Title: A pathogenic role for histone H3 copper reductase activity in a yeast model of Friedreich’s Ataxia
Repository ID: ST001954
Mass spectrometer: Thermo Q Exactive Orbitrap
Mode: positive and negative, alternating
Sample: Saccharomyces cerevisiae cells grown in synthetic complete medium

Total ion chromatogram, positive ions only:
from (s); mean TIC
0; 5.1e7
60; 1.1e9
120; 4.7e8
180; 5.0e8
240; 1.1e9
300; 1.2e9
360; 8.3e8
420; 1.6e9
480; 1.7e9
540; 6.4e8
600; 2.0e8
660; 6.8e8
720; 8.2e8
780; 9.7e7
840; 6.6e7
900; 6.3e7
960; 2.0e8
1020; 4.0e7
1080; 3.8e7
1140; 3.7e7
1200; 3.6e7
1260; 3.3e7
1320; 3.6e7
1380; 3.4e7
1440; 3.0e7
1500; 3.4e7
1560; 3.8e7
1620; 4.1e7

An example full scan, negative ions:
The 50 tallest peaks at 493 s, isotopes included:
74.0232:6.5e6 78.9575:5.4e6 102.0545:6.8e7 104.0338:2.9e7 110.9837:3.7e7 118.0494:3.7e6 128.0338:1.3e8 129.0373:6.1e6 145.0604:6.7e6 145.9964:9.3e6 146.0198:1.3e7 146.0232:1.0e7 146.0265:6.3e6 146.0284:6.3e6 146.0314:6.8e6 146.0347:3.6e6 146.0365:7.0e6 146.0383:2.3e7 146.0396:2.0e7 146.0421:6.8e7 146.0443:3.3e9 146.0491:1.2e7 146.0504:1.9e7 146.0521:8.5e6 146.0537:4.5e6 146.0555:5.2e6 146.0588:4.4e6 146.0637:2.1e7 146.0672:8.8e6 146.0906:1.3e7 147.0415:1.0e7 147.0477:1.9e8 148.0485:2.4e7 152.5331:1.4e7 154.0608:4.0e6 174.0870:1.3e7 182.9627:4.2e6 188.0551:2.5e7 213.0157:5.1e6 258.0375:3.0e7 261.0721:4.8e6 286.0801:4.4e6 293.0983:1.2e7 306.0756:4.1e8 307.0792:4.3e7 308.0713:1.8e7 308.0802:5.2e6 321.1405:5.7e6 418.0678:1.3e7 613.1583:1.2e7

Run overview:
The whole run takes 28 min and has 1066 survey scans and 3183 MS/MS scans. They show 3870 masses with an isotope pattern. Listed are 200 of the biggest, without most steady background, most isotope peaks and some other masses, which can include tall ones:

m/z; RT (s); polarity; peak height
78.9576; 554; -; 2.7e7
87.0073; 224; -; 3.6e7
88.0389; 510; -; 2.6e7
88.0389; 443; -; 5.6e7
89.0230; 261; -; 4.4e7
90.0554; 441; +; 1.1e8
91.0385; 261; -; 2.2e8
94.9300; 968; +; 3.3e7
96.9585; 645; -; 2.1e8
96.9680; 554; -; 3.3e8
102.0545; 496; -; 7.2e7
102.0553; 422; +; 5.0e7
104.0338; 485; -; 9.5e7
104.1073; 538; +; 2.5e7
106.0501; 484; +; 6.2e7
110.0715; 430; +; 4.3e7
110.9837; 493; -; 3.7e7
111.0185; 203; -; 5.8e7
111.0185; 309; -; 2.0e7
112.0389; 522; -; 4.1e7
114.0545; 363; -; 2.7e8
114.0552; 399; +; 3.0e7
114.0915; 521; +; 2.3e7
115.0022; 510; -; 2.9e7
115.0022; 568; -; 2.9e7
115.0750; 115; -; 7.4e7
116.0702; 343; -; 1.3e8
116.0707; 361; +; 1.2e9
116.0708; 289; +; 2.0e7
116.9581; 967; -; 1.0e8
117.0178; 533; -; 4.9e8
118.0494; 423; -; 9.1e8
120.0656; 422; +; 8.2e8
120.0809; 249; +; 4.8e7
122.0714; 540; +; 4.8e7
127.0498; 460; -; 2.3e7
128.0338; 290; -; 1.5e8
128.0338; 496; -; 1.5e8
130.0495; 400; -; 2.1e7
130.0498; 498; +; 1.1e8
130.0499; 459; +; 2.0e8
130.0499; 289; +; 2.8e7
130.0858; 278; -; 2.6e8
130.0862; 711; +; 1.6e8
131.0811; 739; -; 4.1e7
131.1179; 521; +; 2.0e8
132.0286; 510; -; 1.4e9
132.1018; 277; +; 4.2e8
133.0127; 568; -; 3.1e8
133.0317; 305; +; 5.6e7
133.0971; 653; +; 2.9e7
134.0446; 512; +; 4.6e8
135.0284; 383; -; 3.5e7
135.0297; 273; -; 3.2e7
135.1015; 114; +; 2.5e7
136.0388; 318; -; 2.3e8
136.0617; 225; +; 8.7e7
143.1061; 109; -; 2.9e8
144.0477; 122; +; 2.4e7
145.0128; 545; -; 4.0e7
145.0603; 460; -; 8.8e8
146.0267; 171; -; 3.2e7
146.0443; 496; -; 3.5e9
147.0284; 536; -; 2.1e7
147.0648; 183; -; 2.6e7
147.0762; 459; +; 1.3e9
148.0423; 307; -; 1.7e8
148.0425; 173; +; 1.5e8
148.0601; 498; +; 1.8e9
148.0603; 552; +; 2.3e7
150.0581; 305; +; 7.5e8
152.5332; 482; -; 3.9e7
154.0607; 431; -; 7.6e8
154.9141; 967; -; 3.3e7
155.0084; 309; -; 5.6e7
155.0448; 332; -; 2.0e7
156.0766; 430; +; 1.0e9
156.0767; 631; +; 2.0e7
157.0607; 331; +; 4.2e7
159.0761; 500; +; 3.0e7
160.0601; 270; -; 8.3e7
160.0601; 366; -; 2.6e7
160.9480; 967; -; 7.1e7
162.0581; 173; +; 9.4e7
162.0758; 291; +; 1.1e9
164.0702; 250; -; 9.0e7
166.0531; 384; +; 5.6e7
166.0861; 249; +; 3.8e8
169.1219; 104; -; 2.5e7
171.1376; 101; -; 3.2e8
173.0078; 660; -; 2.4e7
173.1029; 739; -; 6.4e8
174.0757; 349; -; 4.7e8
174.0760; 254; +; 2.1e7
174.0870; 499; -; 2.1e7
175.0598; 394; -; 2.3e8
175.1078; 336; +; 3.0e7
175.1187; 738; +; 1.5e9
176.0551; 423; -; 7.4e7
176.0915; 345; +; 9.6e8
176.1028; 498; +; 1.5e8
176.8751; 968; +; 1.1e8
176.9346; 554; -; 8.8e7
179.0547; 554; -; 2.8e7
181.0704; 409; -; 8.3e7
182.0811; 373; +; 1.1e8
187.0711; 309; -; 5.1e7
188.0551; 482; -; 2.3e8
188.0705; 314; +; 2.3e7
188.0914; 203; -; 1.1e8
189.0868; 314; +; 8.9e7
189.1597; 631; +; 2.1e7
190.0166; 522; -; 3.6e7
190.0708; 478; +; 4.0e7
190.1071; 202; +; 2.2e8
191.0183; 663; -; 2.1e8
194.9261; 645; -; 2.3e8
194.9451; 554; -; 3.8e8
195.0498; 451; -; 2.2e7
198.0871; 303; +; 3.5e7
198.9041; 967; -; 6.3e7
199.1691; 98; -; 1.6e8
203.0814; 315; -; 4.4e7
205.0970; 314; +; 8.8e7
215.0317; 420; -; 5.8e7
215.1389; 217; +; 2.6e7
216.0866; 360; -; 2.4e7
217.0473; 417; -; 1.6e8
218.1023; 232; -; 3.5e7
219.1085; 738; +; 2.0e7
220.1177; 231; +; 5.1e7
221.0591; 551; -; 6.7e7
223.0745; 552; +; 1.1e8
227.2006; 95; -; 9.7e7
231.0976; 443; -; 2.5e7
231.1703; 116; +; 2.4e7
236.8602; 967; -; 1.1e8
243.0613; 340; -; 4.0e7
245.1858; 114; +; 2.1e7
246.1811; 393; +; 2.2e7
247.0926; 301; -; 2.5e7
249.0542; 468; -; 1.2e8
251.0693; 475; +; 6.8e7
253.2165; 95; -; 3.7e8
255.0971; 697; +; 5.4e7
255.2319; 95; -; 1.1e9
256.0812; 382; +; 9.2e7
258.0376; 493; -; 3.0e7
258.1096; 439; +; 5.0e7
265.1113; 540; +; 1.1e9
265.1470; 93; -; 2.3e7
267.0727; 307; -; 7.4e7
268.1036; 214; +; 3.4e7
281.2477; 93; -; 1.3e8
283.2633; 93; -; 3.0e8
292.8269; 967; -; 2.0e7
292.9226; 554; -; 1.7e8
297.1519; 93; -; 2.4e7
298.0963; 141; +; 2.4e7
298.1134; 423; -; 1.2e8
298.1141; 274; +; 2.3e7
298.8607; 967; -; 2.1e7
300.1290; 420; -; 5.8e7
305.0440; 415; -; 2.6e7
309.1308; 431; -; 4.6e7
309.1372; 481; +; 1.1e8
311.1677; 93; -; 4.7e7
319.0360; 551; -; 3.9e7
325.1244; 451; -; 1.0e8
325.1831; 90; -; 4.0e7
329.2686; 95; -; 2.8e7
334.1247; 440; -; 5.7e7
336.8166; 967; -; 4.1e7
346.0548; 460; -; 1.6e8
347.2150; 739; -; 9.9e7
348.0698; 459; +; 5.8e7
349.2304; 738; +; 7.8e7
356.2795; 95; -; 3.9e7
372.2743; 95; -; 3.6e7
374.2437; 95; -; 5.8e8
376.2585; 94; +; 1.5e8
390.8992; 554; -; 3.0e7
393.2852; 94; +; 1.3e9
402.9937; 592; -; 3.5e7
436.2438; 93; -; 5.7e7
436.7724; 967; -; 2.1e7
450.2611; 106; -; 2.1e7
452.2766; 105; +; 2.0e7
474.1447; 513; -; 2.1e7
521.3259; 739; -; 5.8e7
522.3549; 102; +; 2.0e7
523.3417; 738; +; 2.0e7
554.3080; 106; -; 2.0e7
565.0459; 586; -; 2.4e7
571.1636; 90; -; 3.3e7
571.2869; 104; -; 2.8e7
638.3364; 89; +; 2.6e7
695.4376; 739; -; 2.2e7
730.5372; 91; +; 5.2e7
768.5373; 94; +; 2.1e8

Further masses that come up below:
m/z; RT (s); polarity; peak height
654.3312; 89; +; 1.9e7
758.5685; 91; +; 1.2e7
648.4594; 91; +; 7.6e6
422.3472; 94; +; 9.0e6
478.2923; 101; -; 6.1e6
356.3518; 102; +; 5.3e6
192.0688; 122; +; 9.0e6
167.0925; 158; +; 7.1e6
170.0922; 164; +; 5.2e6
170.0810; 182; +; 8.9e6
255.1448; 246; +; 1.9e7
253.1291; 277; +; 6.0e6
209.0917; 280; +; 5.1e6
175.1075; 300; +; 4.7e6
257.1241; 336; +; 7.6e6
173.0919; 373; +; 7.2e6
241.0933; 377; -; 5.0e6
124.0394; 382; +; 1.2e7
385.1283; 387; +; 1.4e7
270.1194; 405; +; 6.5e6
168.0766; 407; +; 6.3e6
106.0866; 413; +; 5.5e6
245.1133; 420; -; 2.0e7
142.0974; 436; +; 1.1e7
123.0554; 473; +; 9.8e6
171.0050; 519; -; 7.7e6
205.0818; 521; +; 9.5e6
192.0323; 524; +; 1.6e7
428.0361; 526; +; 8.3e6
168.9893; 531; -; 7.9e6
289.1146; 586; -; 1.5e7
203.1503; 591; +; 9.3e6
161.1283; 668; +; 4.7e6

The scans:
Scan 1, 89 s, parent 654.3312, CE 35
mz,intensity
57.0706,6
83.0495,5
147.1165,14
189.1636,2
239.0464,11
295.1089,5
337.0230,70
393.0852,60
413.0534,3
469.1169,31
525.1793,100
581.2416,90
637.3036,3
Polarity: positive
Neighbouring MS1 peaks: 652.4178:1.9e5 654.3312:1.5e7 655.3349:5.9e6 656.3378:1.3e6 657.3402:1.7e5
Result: [M+NH4]+ of C33H50O8P2, probably CC(C)(C)c1ccc(OP2(=O)OCC3(CO2)COP(=O)(Oc2ccc(C(C)(C)C)cc2C(C)(C)C)OC3)c(C(C)(C)C)c1. Confidence 0.72. Class: Organic phosphoric acids and derivatives.
Fragment ions:
- 57.0706 C4H9+ from *C(C)(C)C
- 83.0495 C5H7O+
- 147.1165 C11H15+
- 239.0464 C11H12O4P+
- 393.0852 C15H23O8P2+
- 469.1169 C21H27O8P2+
- 525.1793 C25H35O8P2+
- 581.2416 C29H43O8P2+
Chance of each structure for C33H50O8P2 [M+NH4]+:
- CC(C)(C)c1ccc(OP2(=O)OCC3(CO2)COP(=O)(Oc2ccc(C(C)(C)C)cc2C(C)(C)C)OC3)c(C(C)(C)C)c1, p=0.72
- not listed, p=0.28

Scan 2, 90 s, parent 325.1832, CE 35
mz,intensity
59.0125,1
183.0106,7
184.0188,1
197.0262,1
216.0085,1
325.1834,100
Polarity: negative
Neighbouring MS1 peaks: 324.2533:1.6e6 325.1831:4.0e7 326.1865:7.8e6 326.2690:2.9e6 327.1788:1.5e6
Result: Tentatively 4-dodecan-6-ylbenzenesulfonic acid, CCCCCCC(CCCCC)c1ccc(S(=O)(=O)O)cc1 or a related isomer (C18H30O3S, [M-H]-). Confidence 0.52.
Fragment ions:
- 183.0106 C8H7O3S-
- 184.0188 C8H8O3S-•
- 197.0262 C9H9O3S-
- 325.1834 precursor

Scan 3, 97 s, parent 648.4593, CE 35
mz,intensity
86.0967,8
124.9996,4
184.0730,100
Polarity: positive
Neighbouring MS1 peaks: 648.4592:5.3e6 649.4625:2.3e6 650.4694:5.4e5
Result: [M+H]+ of PC 26:1, C34H66NO8P (rule-based lipid annotation).
Fragment ions:
- 86.0967 C5H12N+
- 124.9996 C2H6O4P+
- 184.0730 C5H15NO4P+

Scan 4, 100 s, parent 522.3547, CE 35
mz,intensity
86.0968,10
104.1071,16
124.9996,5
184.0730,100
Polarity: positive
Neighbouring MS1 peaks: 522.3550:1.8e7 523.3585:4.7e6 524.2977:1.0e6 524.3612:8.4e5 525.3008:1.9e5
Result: Level 3: LPC 18:1 | C26H52NO7P | [M+H]+. The chain is known only by its carbons and double bonds.
Fragment ions:
- 86.0968 C5H12N+
- 104.1071 C5H14NO+
- 124.9996 C2H6O4P+
- 184.0730 C5H15NO4P+

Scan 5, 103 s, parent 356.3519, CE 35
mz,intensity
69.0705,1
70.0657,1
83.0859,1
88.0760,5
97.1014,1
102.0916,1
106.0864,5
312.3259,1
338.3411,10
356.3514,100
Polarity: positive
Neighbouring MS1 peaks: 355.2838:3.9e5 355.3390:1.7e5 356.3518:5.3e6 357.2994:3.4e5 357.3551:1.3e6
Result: [M+H]+ of C22H45NO2; probably n-oleyldiethanolamine, CCCCCCCCC=CCCCCCCCCN(CCO)CCO or a near isomer. Confidence 0.70.
Fragment ions:
- 69.0705 C5H9+
- 70.0657 C4H8N+
- 83.0859 C6H11+
- 88.0760 C4H10NO+
- 97.1014 C7H13+
- 102.0916 C5H12NO+
- 106.0864 C4H12NO2+
- 312.3259 C20H42NO+
- 338.3411 C22H44NO+
- 356.3514 precursor

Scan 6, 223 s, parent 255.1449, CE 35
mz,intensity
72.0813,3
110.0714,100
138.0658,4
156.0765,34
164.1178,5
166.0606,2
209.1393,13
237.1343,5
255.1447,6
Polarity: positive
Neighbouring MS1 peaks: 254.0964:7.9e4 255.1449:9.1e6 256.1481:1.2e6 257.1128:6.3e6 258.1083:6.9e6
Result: [M+H]+ of C11H18N4O3; probably histidyl-dl-valine, CC(C)C(NC(=O)C(N)Cc1cnc[nH]1)C(=O)O or a near isomer. Confidence 0.77. Class: Carboxylic acids and derivatives.
Fragment ions:
- 110.0714 C5H8N3+
- 156.0765 C6H10N3O2+
- 164.1178 C9H14N3+
- 209.1393 C10H17N4O+
- 237.1343 C11H17N4O2+
- 255.1447 precursor
Chance of each structure for C11H18N4O3 [M+H]+:
- histidyl-dl-valine, CC(C)C(NC(=O)C(N)Cc1cnc[nH]1)C(=O)O, p=0.13
- valylhistidine, CC(C)C(N)C(=O)NC(Cc1cnc[nH]1)C(=O)O, p=0.04
- not listed, p=0.83

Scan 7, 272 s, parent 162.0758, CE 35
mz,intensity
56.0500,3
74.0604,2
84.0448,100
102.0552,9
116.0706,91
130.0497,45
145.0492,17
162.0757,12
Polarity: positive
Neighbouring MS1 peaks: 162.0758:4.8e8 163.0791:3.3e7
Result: Putatively Glutamic acid gamma methyl ester (C6H11NO4, [M+H]+): COC(=O)CCC(N)C(=O)O No standard was run, so an isomer is possible.
Fragment ions:
- 56.0500 C3H6N+
- 84.0448 C4H6NO+
- 102.0552 C4H8NO2+ from *CCC(N)C(=O)O
- 116.0706 C5H10NO2+
- 130.0497 C5H8NO3+
- 145.0492 C6H9O4+
- 162.0757 precursor

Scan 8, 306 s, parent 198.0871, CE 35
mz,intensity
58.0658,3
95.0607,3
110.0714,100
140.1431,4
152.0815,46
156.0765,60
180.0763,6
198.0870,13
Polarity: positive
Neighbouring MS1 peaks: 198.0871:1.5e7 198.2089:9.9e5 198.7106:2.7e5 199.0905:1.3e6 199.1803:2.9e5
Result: Level 2: N-Acetylhistidine | C8H11N3O3 | [M+H]+ | CC(=O)NC(Cc1cnc[nH]1)C(=O)O. Compound class: Carboxylic acids and derivatives.
Fragment ions:
- 95.0607 C5H7N2+
- 110.0714 C5H8N3+ histidine immonium
- 152.0815 C7H10N3O+
- 156.0765 C6H10N3O2+
- 180.0763 C8H10N3O2+
- 198.0870 precursor

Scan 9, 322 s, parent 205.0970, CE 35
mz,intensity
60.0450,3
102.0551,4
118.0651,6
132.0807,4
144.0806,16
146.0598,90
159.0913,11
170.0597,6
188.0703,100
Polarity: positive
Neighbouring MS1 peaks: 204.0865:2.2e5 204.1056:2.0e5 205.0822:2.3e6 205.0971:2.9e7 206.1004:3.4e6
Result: Tryptophan, C11H12N2O2, [M+H]+, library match (level 2). SMILES NC(Cc1c[nH]c2ccccc12)C(=O)O Could also be O=C(O)CNCc1c[nH]c2ccccc12. (Indoles and derivatives).
Fragment ions:
- 118.0651 C8H8N+
- 132.0807 C9H10N+
- 144.0806 C10H10N+
- 146.0598 C9H8NO+
- 159.0913 C10H11N2+
- 170.0597 C11H8NO+
- 188.0703 C11H10NO2+

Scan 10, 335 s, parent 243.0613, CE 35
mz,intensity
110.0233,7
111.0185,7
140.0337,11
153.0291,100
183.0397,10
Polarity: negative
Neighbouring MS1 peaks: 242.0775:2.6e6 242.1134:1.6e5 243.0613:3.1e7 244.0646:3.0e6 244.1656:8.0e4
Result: Putatively Pseudouridine (C9H12N2O6, [M-H]-): OCC1OC(c2cnc(O)nc2O)C(O)C1O.
Fragment ions:
- 183.0397 C7H7N2O4-

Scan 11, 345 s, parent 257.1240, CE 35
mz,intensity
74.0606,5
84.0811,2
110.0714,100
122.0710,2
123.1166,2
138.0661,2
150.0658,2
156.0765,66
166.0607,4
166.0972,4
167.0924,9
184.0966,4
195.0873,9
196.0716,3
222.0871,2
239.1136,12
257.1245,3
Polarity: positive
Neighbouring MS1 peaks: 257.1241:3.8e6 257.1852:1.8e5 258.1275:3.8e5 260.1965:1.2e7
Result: [M+H]+ of C10H16N4O4; probably Thr-His, CC(O)C(N)C(=O)NC(Cc1cnc[nH]1)C(=O)O or a near isomer. Confidence 0.71. Class: Carboxylic acids and derivatives.
Fragment ions:
- 74.0606 C3H8NO+
- 110.0714 C5H8N3+
- 156.0765 C6H10N3O2+
- 167.0924 C7H11N4O+
- 184.0966 C9H14NO3+
- 195.0873 C8H11N4O2+
- 239.1136 C10H15N4O3+
- 257.1245 precursor

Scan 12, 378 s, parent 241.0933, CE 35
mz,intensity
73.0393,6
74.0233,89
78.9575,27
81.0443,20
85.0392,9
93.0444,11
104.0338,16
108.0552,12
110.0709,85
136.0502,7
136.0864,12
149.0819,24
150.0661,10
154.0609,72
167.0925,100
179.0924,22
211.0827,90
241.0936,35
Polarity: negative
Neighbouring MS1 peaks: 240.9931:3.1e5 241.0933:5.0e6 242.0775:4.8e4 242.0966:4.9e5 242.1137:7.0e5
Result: [M-H]- of C9H14N4O4; probably Ser-His, NC(CO)C(=O)NC(Cc1cnc[nH]1)C(=O)O or a near isomer. Confidence 0.80. Class: Carboxylic acids and derivatives.
Fragment ions:
- 150.0661 C7H8N3O-
- 154.0609 C6H8N3O2-
- 167.0925 C7H11N4O-
- 179.0924 C8H11N4O-
- 211.0827 C8H11N4O3-
- 241.0936 precursor

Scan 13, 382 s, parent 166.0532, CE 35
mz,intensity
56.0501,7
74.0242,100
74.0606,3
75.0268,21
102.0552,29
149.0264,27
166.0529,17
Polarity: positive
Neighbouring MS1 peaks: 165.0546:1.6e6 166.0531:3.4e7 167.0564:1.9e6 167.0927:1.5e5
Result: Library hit: Methionine sulfoxide; C5H11NO3S; [M+H]+; CS(=O)CCC(N)C(=O)O. Stereochemistry is not determined.
Fragment ions:
- 56.0501 C3H6N+
- 74.0242 C2H4NO2+
- 74.0606 C3H8NO+
- 102.0552 C4H8NO2+ from *CCC(N)C(=O)O
- 149.0264 C5H9O3S+
- 166.0529 precursor

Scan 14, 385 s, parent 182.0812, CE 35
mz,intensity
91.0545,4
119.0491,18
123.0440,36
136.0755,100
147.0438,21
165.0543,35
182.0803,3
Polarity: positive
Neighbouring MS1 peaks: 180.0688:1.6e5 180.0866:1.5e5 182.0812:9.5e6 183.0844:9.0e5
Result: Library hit: Tyrosine; C9H11NO3; [M+H]+; NC(Cc1ccc(O)cc1)C(=O)O. Stereochemistry is not determined.
Fragment ions:
- 91.0545 C7H7+
- 119.0491 C8H7O+
- 123.0440 C7H7O2+
- 136.0755 C8H10NO+
- 147.0438 C9H7O2+
- 165.0543 C9H9O3+
- 182.0803 precursor

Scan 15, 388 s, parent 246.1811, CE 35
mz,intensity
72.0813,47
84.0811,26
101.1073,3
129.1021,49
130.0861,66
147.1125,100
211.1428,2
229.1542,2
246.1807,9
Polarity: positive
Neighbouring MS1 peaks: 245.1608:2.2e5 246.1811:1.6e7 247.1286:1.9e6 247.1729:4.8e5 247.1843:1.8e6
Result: Tentatively Valyllysine, CC(C)C(N)C(=O)NC(CCCCN)C(=O)O or a related isomer (C11H23N3O3, [M+H]+). Confidence 0.62. Class: Carboxylic acids and derivatives.
Fragment ions:
- 72.0813 C4H10N+
- 84.0811 C5H10N+
- 129.1021 C6H13N2O+
- 130.0861 C6H12NO2+
- 147.1125 C6H15N2O2+
- 246.1807 precursor

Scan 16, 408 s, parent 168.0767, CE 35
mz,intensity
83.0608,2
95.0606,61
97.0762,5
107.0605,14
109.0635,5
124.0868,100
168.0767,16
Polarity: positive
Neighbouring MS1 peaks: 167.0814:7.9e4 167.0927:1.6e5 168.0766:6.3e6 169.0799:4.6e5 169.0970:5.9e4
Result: C7H9N3O2, seen as [M+H]+; assigned to Spinacine, O=C(O)C1Cc2[nH]cnc2CN1. Confidence 0.97.
Fragment ions:
- 95.0606 C5H7N2+
- 97.0762 C5H9N2+
- 107.0605 C6H7N2+
- 124.0868 C6H10N3+
- 168.0767 precursor
Chance of each structure for C7H9N3O2 [M+H]+:
- Spinacine, O=C(O)C1Cc2[nH]cnc2CN1, p=0.97
- not listed, p=0.03

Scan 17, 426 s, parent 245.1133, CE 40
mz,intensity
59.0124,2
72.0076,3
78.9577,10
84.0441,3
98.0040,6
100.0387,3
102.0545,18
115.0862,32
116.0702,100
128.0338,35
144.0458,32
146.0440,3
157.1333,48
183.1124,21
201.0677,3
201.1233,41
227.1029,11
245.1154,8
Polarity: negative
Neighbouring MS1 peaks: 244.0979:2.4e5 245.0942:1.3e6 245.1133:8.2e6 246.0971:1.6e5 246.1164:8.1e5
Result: [M-H]-, C10H18N2O5, CC(C)C(N)C(=O)NC(CCC(=O)O)C(=O)O, Val-Glu [level 2] Regioisomers cannot be ruled out by MS2.
Fragment ions:
- 157.1333 C8H17N2O-
- 183.1124 C9H15N2O2-
- 201.1233 C9H17N2O3-
- 227.1029 C10H15N2O4-
- 245.1154 precursor

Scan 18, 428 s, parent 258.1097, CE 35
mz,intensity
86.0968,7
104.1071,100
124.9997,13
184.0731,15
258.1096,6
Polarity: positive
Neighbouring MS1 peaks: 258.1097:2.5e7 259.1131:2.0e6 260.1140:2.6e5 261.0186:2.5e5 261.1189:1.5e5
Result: [M+H]+ of Glycero-3-phosphocholine (C8H20NO6P); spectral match. C[N+](C)(C)CCOP(=O)([O-])OCC(O)CO Isomers are not excluded.
Fragment ions:
- 86.0968 C5H12N+
- 104.1071 C5H14NO+
- 124.9997 C2H6O4P+
- 184.0731 C5H15NO4P+
- 258.1096 precursor

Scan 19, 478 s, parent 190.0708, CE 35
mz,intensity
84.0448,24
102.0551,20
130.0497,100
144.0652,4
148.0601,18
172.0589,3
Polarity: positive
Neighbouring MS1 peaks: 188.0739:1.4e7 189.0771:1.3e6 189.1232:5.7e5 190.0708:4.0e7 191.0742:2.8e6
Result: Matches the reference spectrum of N-acetyl-dl-glutamic acid. Formula C7H11NO5, ion [M+H]+, structure CC(O)=NC(CCC(=O)O)C(=O)O. Stereochemistry is not determined. (Organic acids and derivatives / Carboxylic acids and derivatives).
Fragment ions:
- 84.0448 C4H6NO+
- 102.0551 C4H8NO2+
- 130.0497 C5H8NO3+ from *CC(N=C(C)O)C(=O)O
- 144.0652 C6H10NO3+
- 148.0601 C5H10NO4+
- 172.0589 C7H10NO4+

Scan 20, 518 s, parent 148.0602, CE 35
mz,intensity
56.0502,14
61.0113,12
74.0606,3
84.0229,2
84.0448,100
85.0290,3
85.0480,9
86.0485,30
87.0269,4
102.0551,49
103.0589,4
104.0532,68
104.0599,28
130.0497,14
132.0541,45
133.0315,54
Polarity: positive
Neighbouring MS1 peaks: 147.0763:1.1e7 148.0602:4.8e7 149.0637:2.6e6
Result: [M+H]+ of C5H9NO4, probably glutamic acid, NC(CCC(=O)O)C(=O)O. Some main peaks are unassigned, so the spectrum may be mixed.

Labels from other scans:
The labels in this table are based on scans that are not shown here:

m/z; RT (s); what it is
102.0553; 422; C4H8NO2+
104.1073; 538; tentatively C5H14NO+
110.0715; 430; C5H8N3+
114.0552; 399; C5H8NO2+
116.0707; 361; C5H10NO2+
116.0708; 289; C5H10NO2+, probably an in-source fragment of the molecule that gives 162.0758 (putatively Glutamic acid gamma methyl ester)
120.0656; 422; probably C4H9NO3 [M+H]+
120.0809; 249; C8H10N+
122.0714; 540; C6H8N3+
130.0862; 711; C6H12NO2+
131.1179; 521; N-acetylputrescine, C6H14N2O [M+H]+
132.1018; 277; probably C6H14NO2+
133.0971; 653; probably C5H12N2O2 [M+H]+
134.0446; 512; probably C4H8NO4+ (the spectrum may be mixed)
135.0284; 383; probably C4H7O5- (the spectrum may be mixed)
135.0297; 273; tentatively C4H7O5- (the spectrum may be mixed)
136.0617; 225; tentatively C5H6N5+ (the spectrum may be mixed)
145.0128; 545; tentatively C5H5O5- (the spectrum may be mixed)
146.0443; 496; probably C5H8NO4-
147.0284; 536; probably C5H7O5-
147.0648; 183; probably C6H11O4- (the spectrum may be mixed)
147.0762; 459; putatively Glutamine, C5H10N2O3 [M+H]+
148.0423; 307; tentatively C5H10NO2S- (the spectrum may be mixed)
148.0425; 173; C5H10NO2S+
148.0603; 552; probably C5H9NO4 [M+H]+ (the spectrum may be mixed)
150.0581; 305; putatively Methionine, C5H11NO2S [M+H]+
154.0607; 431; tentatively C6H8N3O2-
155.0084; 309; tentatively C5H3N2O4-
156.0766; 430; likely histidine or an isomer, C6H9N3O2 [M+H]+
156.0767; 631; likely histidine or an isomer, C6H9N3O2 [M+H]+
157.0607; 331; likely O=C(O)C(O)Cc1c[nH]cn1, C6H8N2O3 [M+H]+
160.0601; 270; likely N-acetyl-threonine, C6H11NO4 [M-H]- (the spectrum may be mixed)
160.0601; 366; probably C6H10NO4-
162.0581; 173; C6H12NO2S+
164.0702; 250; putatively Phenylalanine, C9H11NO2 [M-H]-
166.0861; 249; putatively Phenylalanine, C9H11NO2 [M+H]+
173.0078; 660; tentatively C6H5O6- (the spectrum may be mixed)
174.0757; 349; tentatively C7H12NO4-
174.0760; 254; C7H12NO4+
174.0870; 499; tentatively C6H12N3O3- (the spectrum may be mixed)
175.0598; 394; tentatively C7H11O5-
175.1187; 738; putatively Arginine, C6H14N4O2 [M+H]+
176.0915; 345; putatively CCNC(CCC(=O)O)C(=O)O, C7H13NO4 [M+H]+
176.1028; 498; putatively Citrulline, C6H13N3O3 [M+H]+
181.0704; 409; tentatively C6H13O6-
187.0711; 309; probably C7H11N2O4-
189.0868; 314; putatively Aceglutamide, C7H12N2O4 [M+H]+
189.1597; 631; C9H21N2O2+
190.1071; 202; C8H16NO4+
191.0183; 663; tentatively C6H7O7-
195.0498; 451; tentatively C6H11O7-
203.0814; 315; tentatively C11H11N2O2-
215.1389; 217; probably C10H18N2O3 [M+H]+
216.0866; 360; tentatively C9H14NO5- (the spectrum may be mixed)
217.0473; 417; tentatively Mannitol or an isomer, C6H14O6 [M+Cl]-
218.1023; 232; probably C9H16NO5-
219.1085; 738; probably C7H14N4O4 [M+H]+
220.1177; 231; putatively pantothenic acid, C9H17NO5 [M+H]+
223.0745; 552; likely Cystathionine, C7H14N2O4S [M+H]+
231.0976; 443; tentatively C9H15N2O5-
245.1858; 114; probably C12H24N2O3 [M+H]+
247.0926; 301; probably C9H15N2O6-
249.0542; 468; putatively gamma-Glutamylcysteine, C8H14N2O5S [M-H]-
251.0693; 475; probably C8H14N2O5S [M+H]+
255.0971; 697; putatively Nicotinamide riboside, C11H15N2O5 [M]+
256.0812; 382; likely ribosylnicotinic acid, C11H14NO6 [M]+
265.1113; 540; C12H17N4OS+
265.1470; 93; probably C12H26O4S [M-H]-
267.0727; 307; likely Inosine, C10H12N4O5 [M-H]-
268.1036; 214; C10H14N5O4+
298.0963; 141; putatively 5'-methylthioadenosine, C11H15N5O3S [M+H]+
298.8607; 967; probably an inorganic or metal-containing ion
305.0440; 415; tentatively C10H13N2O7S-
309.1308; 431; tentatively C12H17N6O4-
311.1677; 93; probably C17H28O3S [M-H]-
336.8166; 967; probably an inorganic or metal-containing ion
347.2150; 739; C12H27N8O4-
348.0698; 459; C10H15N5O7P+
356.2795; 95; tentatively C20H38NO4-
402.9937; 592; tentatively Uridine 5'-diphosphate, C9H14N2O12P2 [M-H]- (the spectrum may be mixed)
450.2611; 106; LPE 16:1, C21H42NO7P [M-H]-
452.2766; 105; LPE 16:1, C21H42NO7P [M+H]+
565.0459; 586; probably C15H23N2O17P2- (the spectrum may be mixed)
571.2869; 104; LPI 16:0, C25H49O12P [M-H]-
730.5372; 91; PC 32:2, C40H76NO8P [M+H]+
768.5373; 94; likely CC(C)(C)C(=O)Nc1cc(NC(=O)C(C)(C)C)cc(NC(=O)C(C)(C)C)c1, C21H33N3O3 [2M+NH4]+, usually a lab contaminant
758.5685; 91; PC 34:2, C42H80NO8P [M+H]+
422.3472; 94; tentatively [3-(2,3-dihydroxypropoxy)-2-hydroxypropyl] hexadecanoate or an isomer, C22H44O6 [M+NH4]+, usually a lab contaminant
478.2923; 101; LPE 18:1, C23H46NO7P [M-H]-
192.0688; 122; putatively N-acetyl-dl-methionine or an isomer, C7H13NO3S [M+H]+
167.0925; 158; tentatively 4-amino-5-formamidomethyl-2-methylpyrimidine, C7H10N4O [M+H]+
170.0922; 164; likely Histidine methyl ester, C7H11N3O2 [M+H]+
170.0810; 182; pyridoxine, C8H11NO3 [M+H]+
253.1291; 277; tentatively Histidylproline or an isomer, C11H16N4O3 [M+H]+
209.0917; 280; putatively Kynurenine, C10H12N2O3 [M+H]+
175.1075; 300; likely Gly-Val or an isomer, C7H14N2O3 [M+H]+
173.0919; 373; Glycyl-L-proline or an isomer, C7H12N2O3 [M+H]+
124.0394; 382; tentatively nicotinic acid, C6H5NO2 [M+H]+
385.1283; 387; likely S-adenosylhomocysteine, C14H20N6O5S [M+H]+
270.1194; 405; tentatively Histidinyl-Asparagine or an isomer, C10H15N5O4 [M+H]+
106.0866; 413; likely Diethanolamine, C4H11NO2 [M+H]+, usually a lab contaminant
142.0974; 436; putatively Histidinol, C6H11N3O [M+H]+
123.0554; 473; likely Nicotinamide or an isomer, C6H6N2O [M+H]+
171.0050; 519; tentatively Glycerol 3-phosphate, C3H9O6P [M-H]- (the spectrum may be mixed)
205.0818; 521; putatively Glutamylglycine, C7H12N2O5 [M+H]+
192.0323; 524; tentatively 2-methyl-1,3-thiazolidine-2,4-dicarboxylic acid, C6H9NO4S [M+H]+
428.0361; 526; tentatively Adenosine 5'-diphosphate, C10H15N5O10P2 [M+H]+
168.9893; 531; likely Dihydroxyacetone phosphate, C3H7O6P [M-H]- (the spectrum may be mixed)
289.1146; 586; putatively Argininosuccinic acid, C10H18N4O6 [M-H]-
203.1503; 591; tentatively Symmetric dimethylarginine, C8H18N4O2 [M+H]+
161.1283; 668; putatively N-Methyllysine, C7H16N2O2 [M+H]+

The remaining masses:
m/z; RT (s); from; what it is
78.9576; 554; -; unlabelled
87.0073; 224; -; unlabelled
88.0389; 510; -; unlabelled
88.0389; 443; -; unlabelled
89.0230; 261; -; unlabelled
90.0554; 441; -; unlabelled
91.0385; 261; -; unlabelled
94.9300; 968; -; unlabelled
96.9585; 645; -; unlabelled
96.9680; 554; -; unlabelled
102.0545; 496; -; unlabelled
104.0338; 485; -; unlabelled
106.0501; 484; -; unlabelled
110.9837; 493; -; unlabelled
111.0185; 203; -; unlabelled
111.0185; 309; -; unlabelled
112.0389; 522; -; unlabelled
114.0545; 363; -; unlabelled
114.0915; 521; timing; probably [M+H-NH3]+ of the molecule that gives 131.1179 (N-acetylputrescine)
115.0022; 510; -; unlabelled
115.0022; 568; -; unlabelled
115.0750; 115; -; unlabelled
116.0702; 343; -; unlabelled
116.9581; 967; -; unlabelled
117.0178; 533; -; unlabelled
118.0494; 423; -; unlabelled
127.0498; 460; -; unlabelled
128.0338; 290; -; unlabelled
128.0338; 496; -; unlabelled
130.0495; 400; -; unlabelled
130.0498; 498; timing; probably [M+H-H2O]+ of the molecule that gives 148.0601 (likely glutamic acid)
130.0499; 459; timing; probably [M+H-NH3]+ of the molecule that gives 147.0762 (putatively Glutamine)
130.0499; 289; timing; probably an in-source fragment of the molecule that gives 162.0758 (putatively Glutamic acid gamma methyl ester)
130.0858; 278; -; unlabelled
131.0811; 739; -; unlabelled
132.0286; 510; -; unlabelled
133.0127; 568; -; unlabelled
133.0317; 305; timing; probably [M+H-NH3]+ of the molecule that gives 150.0581 (putatively Methionine)
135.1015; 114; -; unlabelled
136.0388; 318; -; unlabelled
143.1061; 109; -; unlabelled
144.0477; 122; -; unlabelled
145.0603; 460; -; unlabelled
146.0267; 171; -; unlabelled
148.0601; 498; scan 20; likely glutamic acid, C5H9NO4 [M+H]+ (the spectrum may be mixed)
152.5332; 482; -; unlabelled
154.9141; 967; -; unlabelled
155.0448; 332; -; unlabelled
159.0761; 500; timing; probably [M+H-NH3]+ of the molecule that gives 176.1028 (putatively Citrulline)
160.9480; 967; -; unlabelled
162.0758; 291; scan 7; putatively Glutamic acid gamma methyl ester, C6H11NO4 [M+H]+
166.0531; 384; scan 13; putatively Methionine sulfoxide, C5H11NO3S [M+H]+
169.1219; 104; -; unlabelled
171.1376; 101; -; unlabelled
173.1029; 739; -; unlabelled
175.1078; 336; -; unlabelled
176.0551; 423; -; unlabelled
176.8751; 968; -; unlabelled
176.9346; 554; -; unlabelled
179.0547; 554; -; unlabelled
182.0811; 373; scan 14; putatively Tyrosine, C9H11NO3 [M+H]+
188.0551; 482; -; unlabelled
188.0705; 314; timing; probably [M+H-NH3]+ of the molecule that gives 205.0970 (putatively Tryptophan or an isomer)
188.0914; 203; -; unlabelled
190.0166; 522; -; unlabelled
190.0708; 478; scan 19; putatively N-acetyl-dl-glutamic acid, C7H11NO5 [M+H]+
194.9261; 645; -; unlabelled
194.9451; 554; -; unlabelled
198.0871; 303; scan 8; putatively N-Acetylhistidine, C8H11N3O3 [M+H]+
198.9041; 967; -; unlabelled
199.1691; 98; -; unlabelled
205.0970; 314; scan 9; putatively Tryptophan or an isomer, C11H12N2O2 [M+H]+
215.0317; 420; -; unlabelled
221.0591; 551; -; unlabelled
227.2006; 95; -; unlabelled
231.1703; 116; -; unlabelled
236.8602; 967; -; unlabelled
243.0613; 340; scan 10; putatively Pseudouridine, C9H12N2O6 [M-H]-
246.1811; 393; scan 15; tentatively Valyllysine or an isomer, C11H23N3O3 [M+H]+
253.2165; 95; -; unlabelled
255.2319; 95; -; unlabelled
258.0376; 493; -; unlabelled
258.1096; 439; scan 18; putatively Glycero-3-phosphocholine, C8H20NO6P [M+H]+
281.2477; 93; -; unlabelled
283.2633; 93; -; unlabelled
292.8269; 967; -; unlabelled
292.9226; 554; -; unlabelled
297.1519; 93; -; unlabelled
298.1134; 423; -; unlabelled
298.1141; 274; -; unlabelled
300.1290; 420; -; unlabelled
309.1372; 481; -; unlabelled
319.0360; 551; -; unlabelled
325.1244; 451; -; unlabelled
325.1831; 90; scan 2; tentatively 4-dodecan-6-ylbenzenesulfonic acid or an isomer, C18H30O3S [M-H]-, usually a lab contaminant
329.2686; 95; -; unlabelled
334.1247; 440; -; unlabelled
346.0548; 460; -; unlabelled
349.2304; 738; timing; probably [2M+H]+ of the molecule that gives 175.1187 (putatively Arginine)
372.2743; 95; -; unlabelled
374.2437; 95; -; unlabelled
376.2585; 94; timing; probably [M+H]+ of the molecule that gives 768.5373 (C21H33N3O3), usually a lab contaminant
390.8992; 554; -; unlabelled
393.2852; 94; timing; probably [M+NH4]+ of the molecule that gives 768.5373 (C21H33N3O3), usually a lab contaminant
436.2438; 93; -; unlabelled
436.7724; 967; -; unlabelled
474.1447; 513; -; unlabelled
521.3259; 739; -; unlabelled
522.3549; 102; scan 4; LPC 18:1, C26H52NO7P [M+H]+
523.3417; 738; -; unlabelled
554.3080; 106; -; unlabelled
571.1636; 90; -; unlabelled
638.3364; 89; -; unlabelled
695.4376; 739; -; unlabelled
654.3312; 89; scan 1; likely CC(C)(C)c1ccc(OP2(=O)OCC3(CO2)COP(=O)(Oc2ccc(C(C)(C)C)cc2C(C)(C)C)OC3)c(C(C)(C)C)c1, C33H50O8P2 [M+NH4]+, usually a lab contaminant
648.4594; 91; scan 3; PC 26:1, C34H66NO8P [M+H]+
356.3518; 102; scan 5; likely n-oleyldiethanolamine or an isomer, C22H45NO2 [M+H]+, usually a lab contaminant
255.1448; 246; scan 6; likely histidyl-dl-valine or an isomer, C11H18N4O3 [M+H]+
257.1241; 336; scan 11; likely Thr-His or an isomer, C10H16N4O4 [M+H]+
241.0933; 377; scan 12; likely Ser-His or an isomer, C9H14N4O4 [M-H]-
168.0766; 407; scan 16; Spinacine, C7H9N3O2 [M+H]+
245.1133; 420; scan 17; putatively Val-Glu, C10H18N2O5 [M-H]-

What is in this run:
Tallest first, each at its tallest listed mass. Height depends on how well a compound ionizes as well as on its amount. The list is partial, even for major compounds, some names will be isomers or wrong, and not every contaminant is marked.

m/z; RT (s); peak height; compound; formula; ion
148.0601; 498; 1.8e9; likely glutamic acid (the spectrum may be mixed); C5H9NO4; [M+H]+
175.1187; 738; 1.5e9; putatively Arginine; C6H14N4O2; [M+H]+
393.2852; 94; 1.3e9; likely CC(C)(C)C(=O)Nc1cc(NC(=O)C(C)(C)C)cc(NC(=O)C(C)(C)C)c1, usually a lab contaminant; C21H33N3O3; probably [M+NH4]+
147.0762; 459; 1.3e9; putatively Glutamine; C5H10N2O3; [M+H]+
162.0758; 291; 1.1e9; putatively Glutamic acid gamma methyl ester; C6H11NO4; [M+H]+
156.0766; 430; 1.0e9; likely histidine or an isomer; C6H9N3O2; [M+H]+
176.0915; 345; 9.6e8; putatively CCNC(CCC(=O)O)C(=O)O; C7H13NO4; [M+H]+
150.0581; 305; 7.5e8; putatively Methionine; C5H11NO2S; [M+H]+
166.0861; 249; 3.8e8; putatively Phenylalanine; C9H11NO2; [M+H]+
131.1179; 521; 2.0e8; N-acetylputrescine; C6H14N2O; [M+H]+
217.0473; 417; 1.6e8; tentatively Mannitol or an isomer; C6H14O6; [M+Cl]-
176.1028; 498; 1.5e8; putatively Citrulline; C6H13N3O3; [M+H]+
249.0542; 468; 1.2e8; putatively gamma-Glutamylcysteine; C8H14N2O5S; [M-H]-
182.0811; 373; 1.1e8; putatively Tyrosine; C9H11NO3; [M+H]+
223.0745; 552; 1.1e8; likely Cystathionine; C7H14N2O4S; [M+H]+
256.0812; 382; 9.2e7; likely ribosylnicotinic acid; C11H14NO6; [M]+
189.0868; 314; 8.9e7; putatively Aceglutamide; C7H12N2O4; [M+H]+
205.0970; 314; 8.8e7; putatively Tryptophan or an isomer; C11H12N2O2; [M+H]+
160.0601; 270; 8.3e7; likely N-acetyl-threonine (the spectrum may be mixed); C6H11NO4; [M-H]-
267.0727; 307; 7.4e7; likely Inosine; C10H12N4O5; [M-H]-
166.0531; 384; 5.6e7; putatively Methionine sulfoxide; C5H11NO3S; [M+H]+
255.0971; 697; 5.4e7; putatively Nicotinamide riboside; C11H15N2O5; [M]+
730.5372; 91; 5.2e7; PC 32:2; C40H76NO8P; [M+H]+
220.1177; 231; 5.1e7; putatively pantothenic acid; C9H17NO5; [M+H]+
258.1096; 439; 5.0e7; putatively Glycero-3-phosphocholine; C8H20NO6P; [M+H]+
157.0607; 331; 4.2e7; likely O=C(O)C(O)Cc1c[nH]cn1; C6H8N2O3; [M+H]+
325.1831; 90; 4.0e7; tentatively 4-dodecan-6-ylbenzenesulfonic acid or an isomer, usually a lab contaminant; C18H30O3S; [M-H]-
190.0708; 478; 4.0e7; putatively N-acetyl-dl-glutamic acid; C7H11NO5; [M+H]+
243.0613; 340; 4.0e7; putatively Pseudouridine; C9H12N2O6; [M-H]-
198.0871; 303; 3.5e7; putatively N-Acetylhistidine; C8H11N3O3; [M+H]+
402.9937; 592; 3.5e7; tentatively Uridine 5'-diphosphate (the spectrum may be mixed); C9H14N2O12P2; [M-H]-
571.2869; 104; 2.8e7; LPI 16:0; C25H49O12P; [M-H]-
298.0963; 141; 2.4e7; putatively 5'-methylthioadenosine; C11H15N5O3S; [M+H]+
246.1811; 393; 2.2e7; tentatively Valyllysine or an isomer; C11H23N3O3; [M+H]+
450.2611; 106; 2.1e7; LPE 16:1; C21H42NO7P; [M-H]-
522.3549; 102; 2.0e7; LPC 18:1; C26H52NO7P; [M+H]+
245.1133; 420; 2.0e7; putatively Val-Glu; C10H18N2O5; [M-H]-
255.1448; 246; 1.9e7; likely histidyl-dl-valine or an isomer; C11H18N4O3; [M+H]+
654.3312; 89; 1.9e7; likely CC(C)(C)c1ccc(OP2(=O)OCC3(CO2)COP(=O)(Oc2ccc(C(C)(C)C)cc2C(C)(C)C)OC3)c(C(C)(C)C)c1, usually a lab contaminant; C33H50O8P2; [M+NH4]+
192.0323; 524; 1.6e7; tentatively 2-methyl-1,3-thiazolidine-2,4-dicarboxylic acid; C6H9NO4S; [M+H]+
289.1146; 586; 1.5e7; putatively Argininosuccinic acid; C10H18N4O6; [M-H]-
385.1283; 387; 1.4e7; likely S-adenosylhomocysteine; C14H20N6O5S; [M+H]+
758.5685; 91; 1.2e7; PC 34:2; C42H80NO8P; [M+H]+
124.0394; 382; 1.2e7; tentatively nicotinic acid; C6H5NO2; [M+H]+
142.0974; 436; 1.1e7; putatively Histidinol; C6H11N3O; [M+H]+
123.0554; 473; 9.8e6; likely Nicotinamide or an isomer; C6H6N2O; [M+H]+
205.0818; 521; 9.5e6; putatively Glutamylglycine; C7H12N2O5; [M+H]+
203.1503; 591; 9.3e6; tentatively Symmetric dimethylarginine; C8H18N4O2; [M+H]+
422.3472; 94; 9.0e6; tentatively [3-(2,3-dihydroxypropoxy)-2-hydroxypropyl] hexadecanoate or an isomer, usually a lab contaminant; C22H44O6; [M+NH4]+
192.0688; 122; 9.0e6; putatively N-acetyl-dl-methionine or an isomer; C7H13NO3S; [M+H]+
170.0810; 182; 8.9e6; pyridoxine; C8H11NO3; [M+H]+
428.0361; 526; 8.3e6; tentatively Adenosine 5'-diphosphate; C10H15N5O10P2; [M+H]+
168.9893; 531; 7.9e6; likely Dihydroxyacetone phosphate (the spectrum may be mixed); C3H7O6P; [M-H]-
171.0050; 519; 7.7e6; tentatively Glycerol 3-phosphate (the spectrum may be mixed); C3H9O6P; [M-H]-
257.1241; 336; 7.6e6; likely Thr-His or an isomer; C10H16N4O4; [M+H]+
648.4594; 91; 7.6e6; PC 26:1; C34H66NO8P; [M+H]+
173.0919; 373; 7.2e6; Glycyl-L-proline or an isomer; C7H12N2O3; [M+H]+
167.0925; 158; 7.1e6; tentatively 4-amino-5-formamidomethyl-2-methylpyrimidine; C7H10N4O; [M+H]+
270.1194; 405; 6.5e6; tentatively Histidinyl-Asparagine or an isomer; C10H15N5O4; [M+H]+
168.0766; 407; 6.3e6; Spinacine; C7H9N3O2; [M+H]+
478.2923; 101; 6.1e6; LPE 18:1; C23H46NO7P; [M-H]-
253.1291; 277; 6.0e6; tentatively Histidylproline or an isomer; C11H16N4O3; [M+H]+
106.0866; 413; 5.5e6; likely Diethanolamine, usually a lab contaminant; C4H11NO2; [M+H]+
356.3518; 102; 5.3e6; likely n-oleyldiethanolamine or an isomer, usually a lab contaminant; C22H45NO2; [M+H]+
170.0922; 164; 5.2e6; likely Histidine methyl ester; C7H11N3O2; [M+H]+
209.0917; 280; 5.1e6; putatively Kynurenine; C10H12N2O3; [M+H]+
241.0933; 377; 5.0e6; likely Ser-His or an isomer; C9H14N4O4; [M-H]-
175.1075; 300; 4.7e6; likely Gly-Val or an isomer; C7H14N2O3; [M+H]+
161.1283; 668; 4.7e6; putatively N-Methyllysine; C7H16N2O2; [M+H]+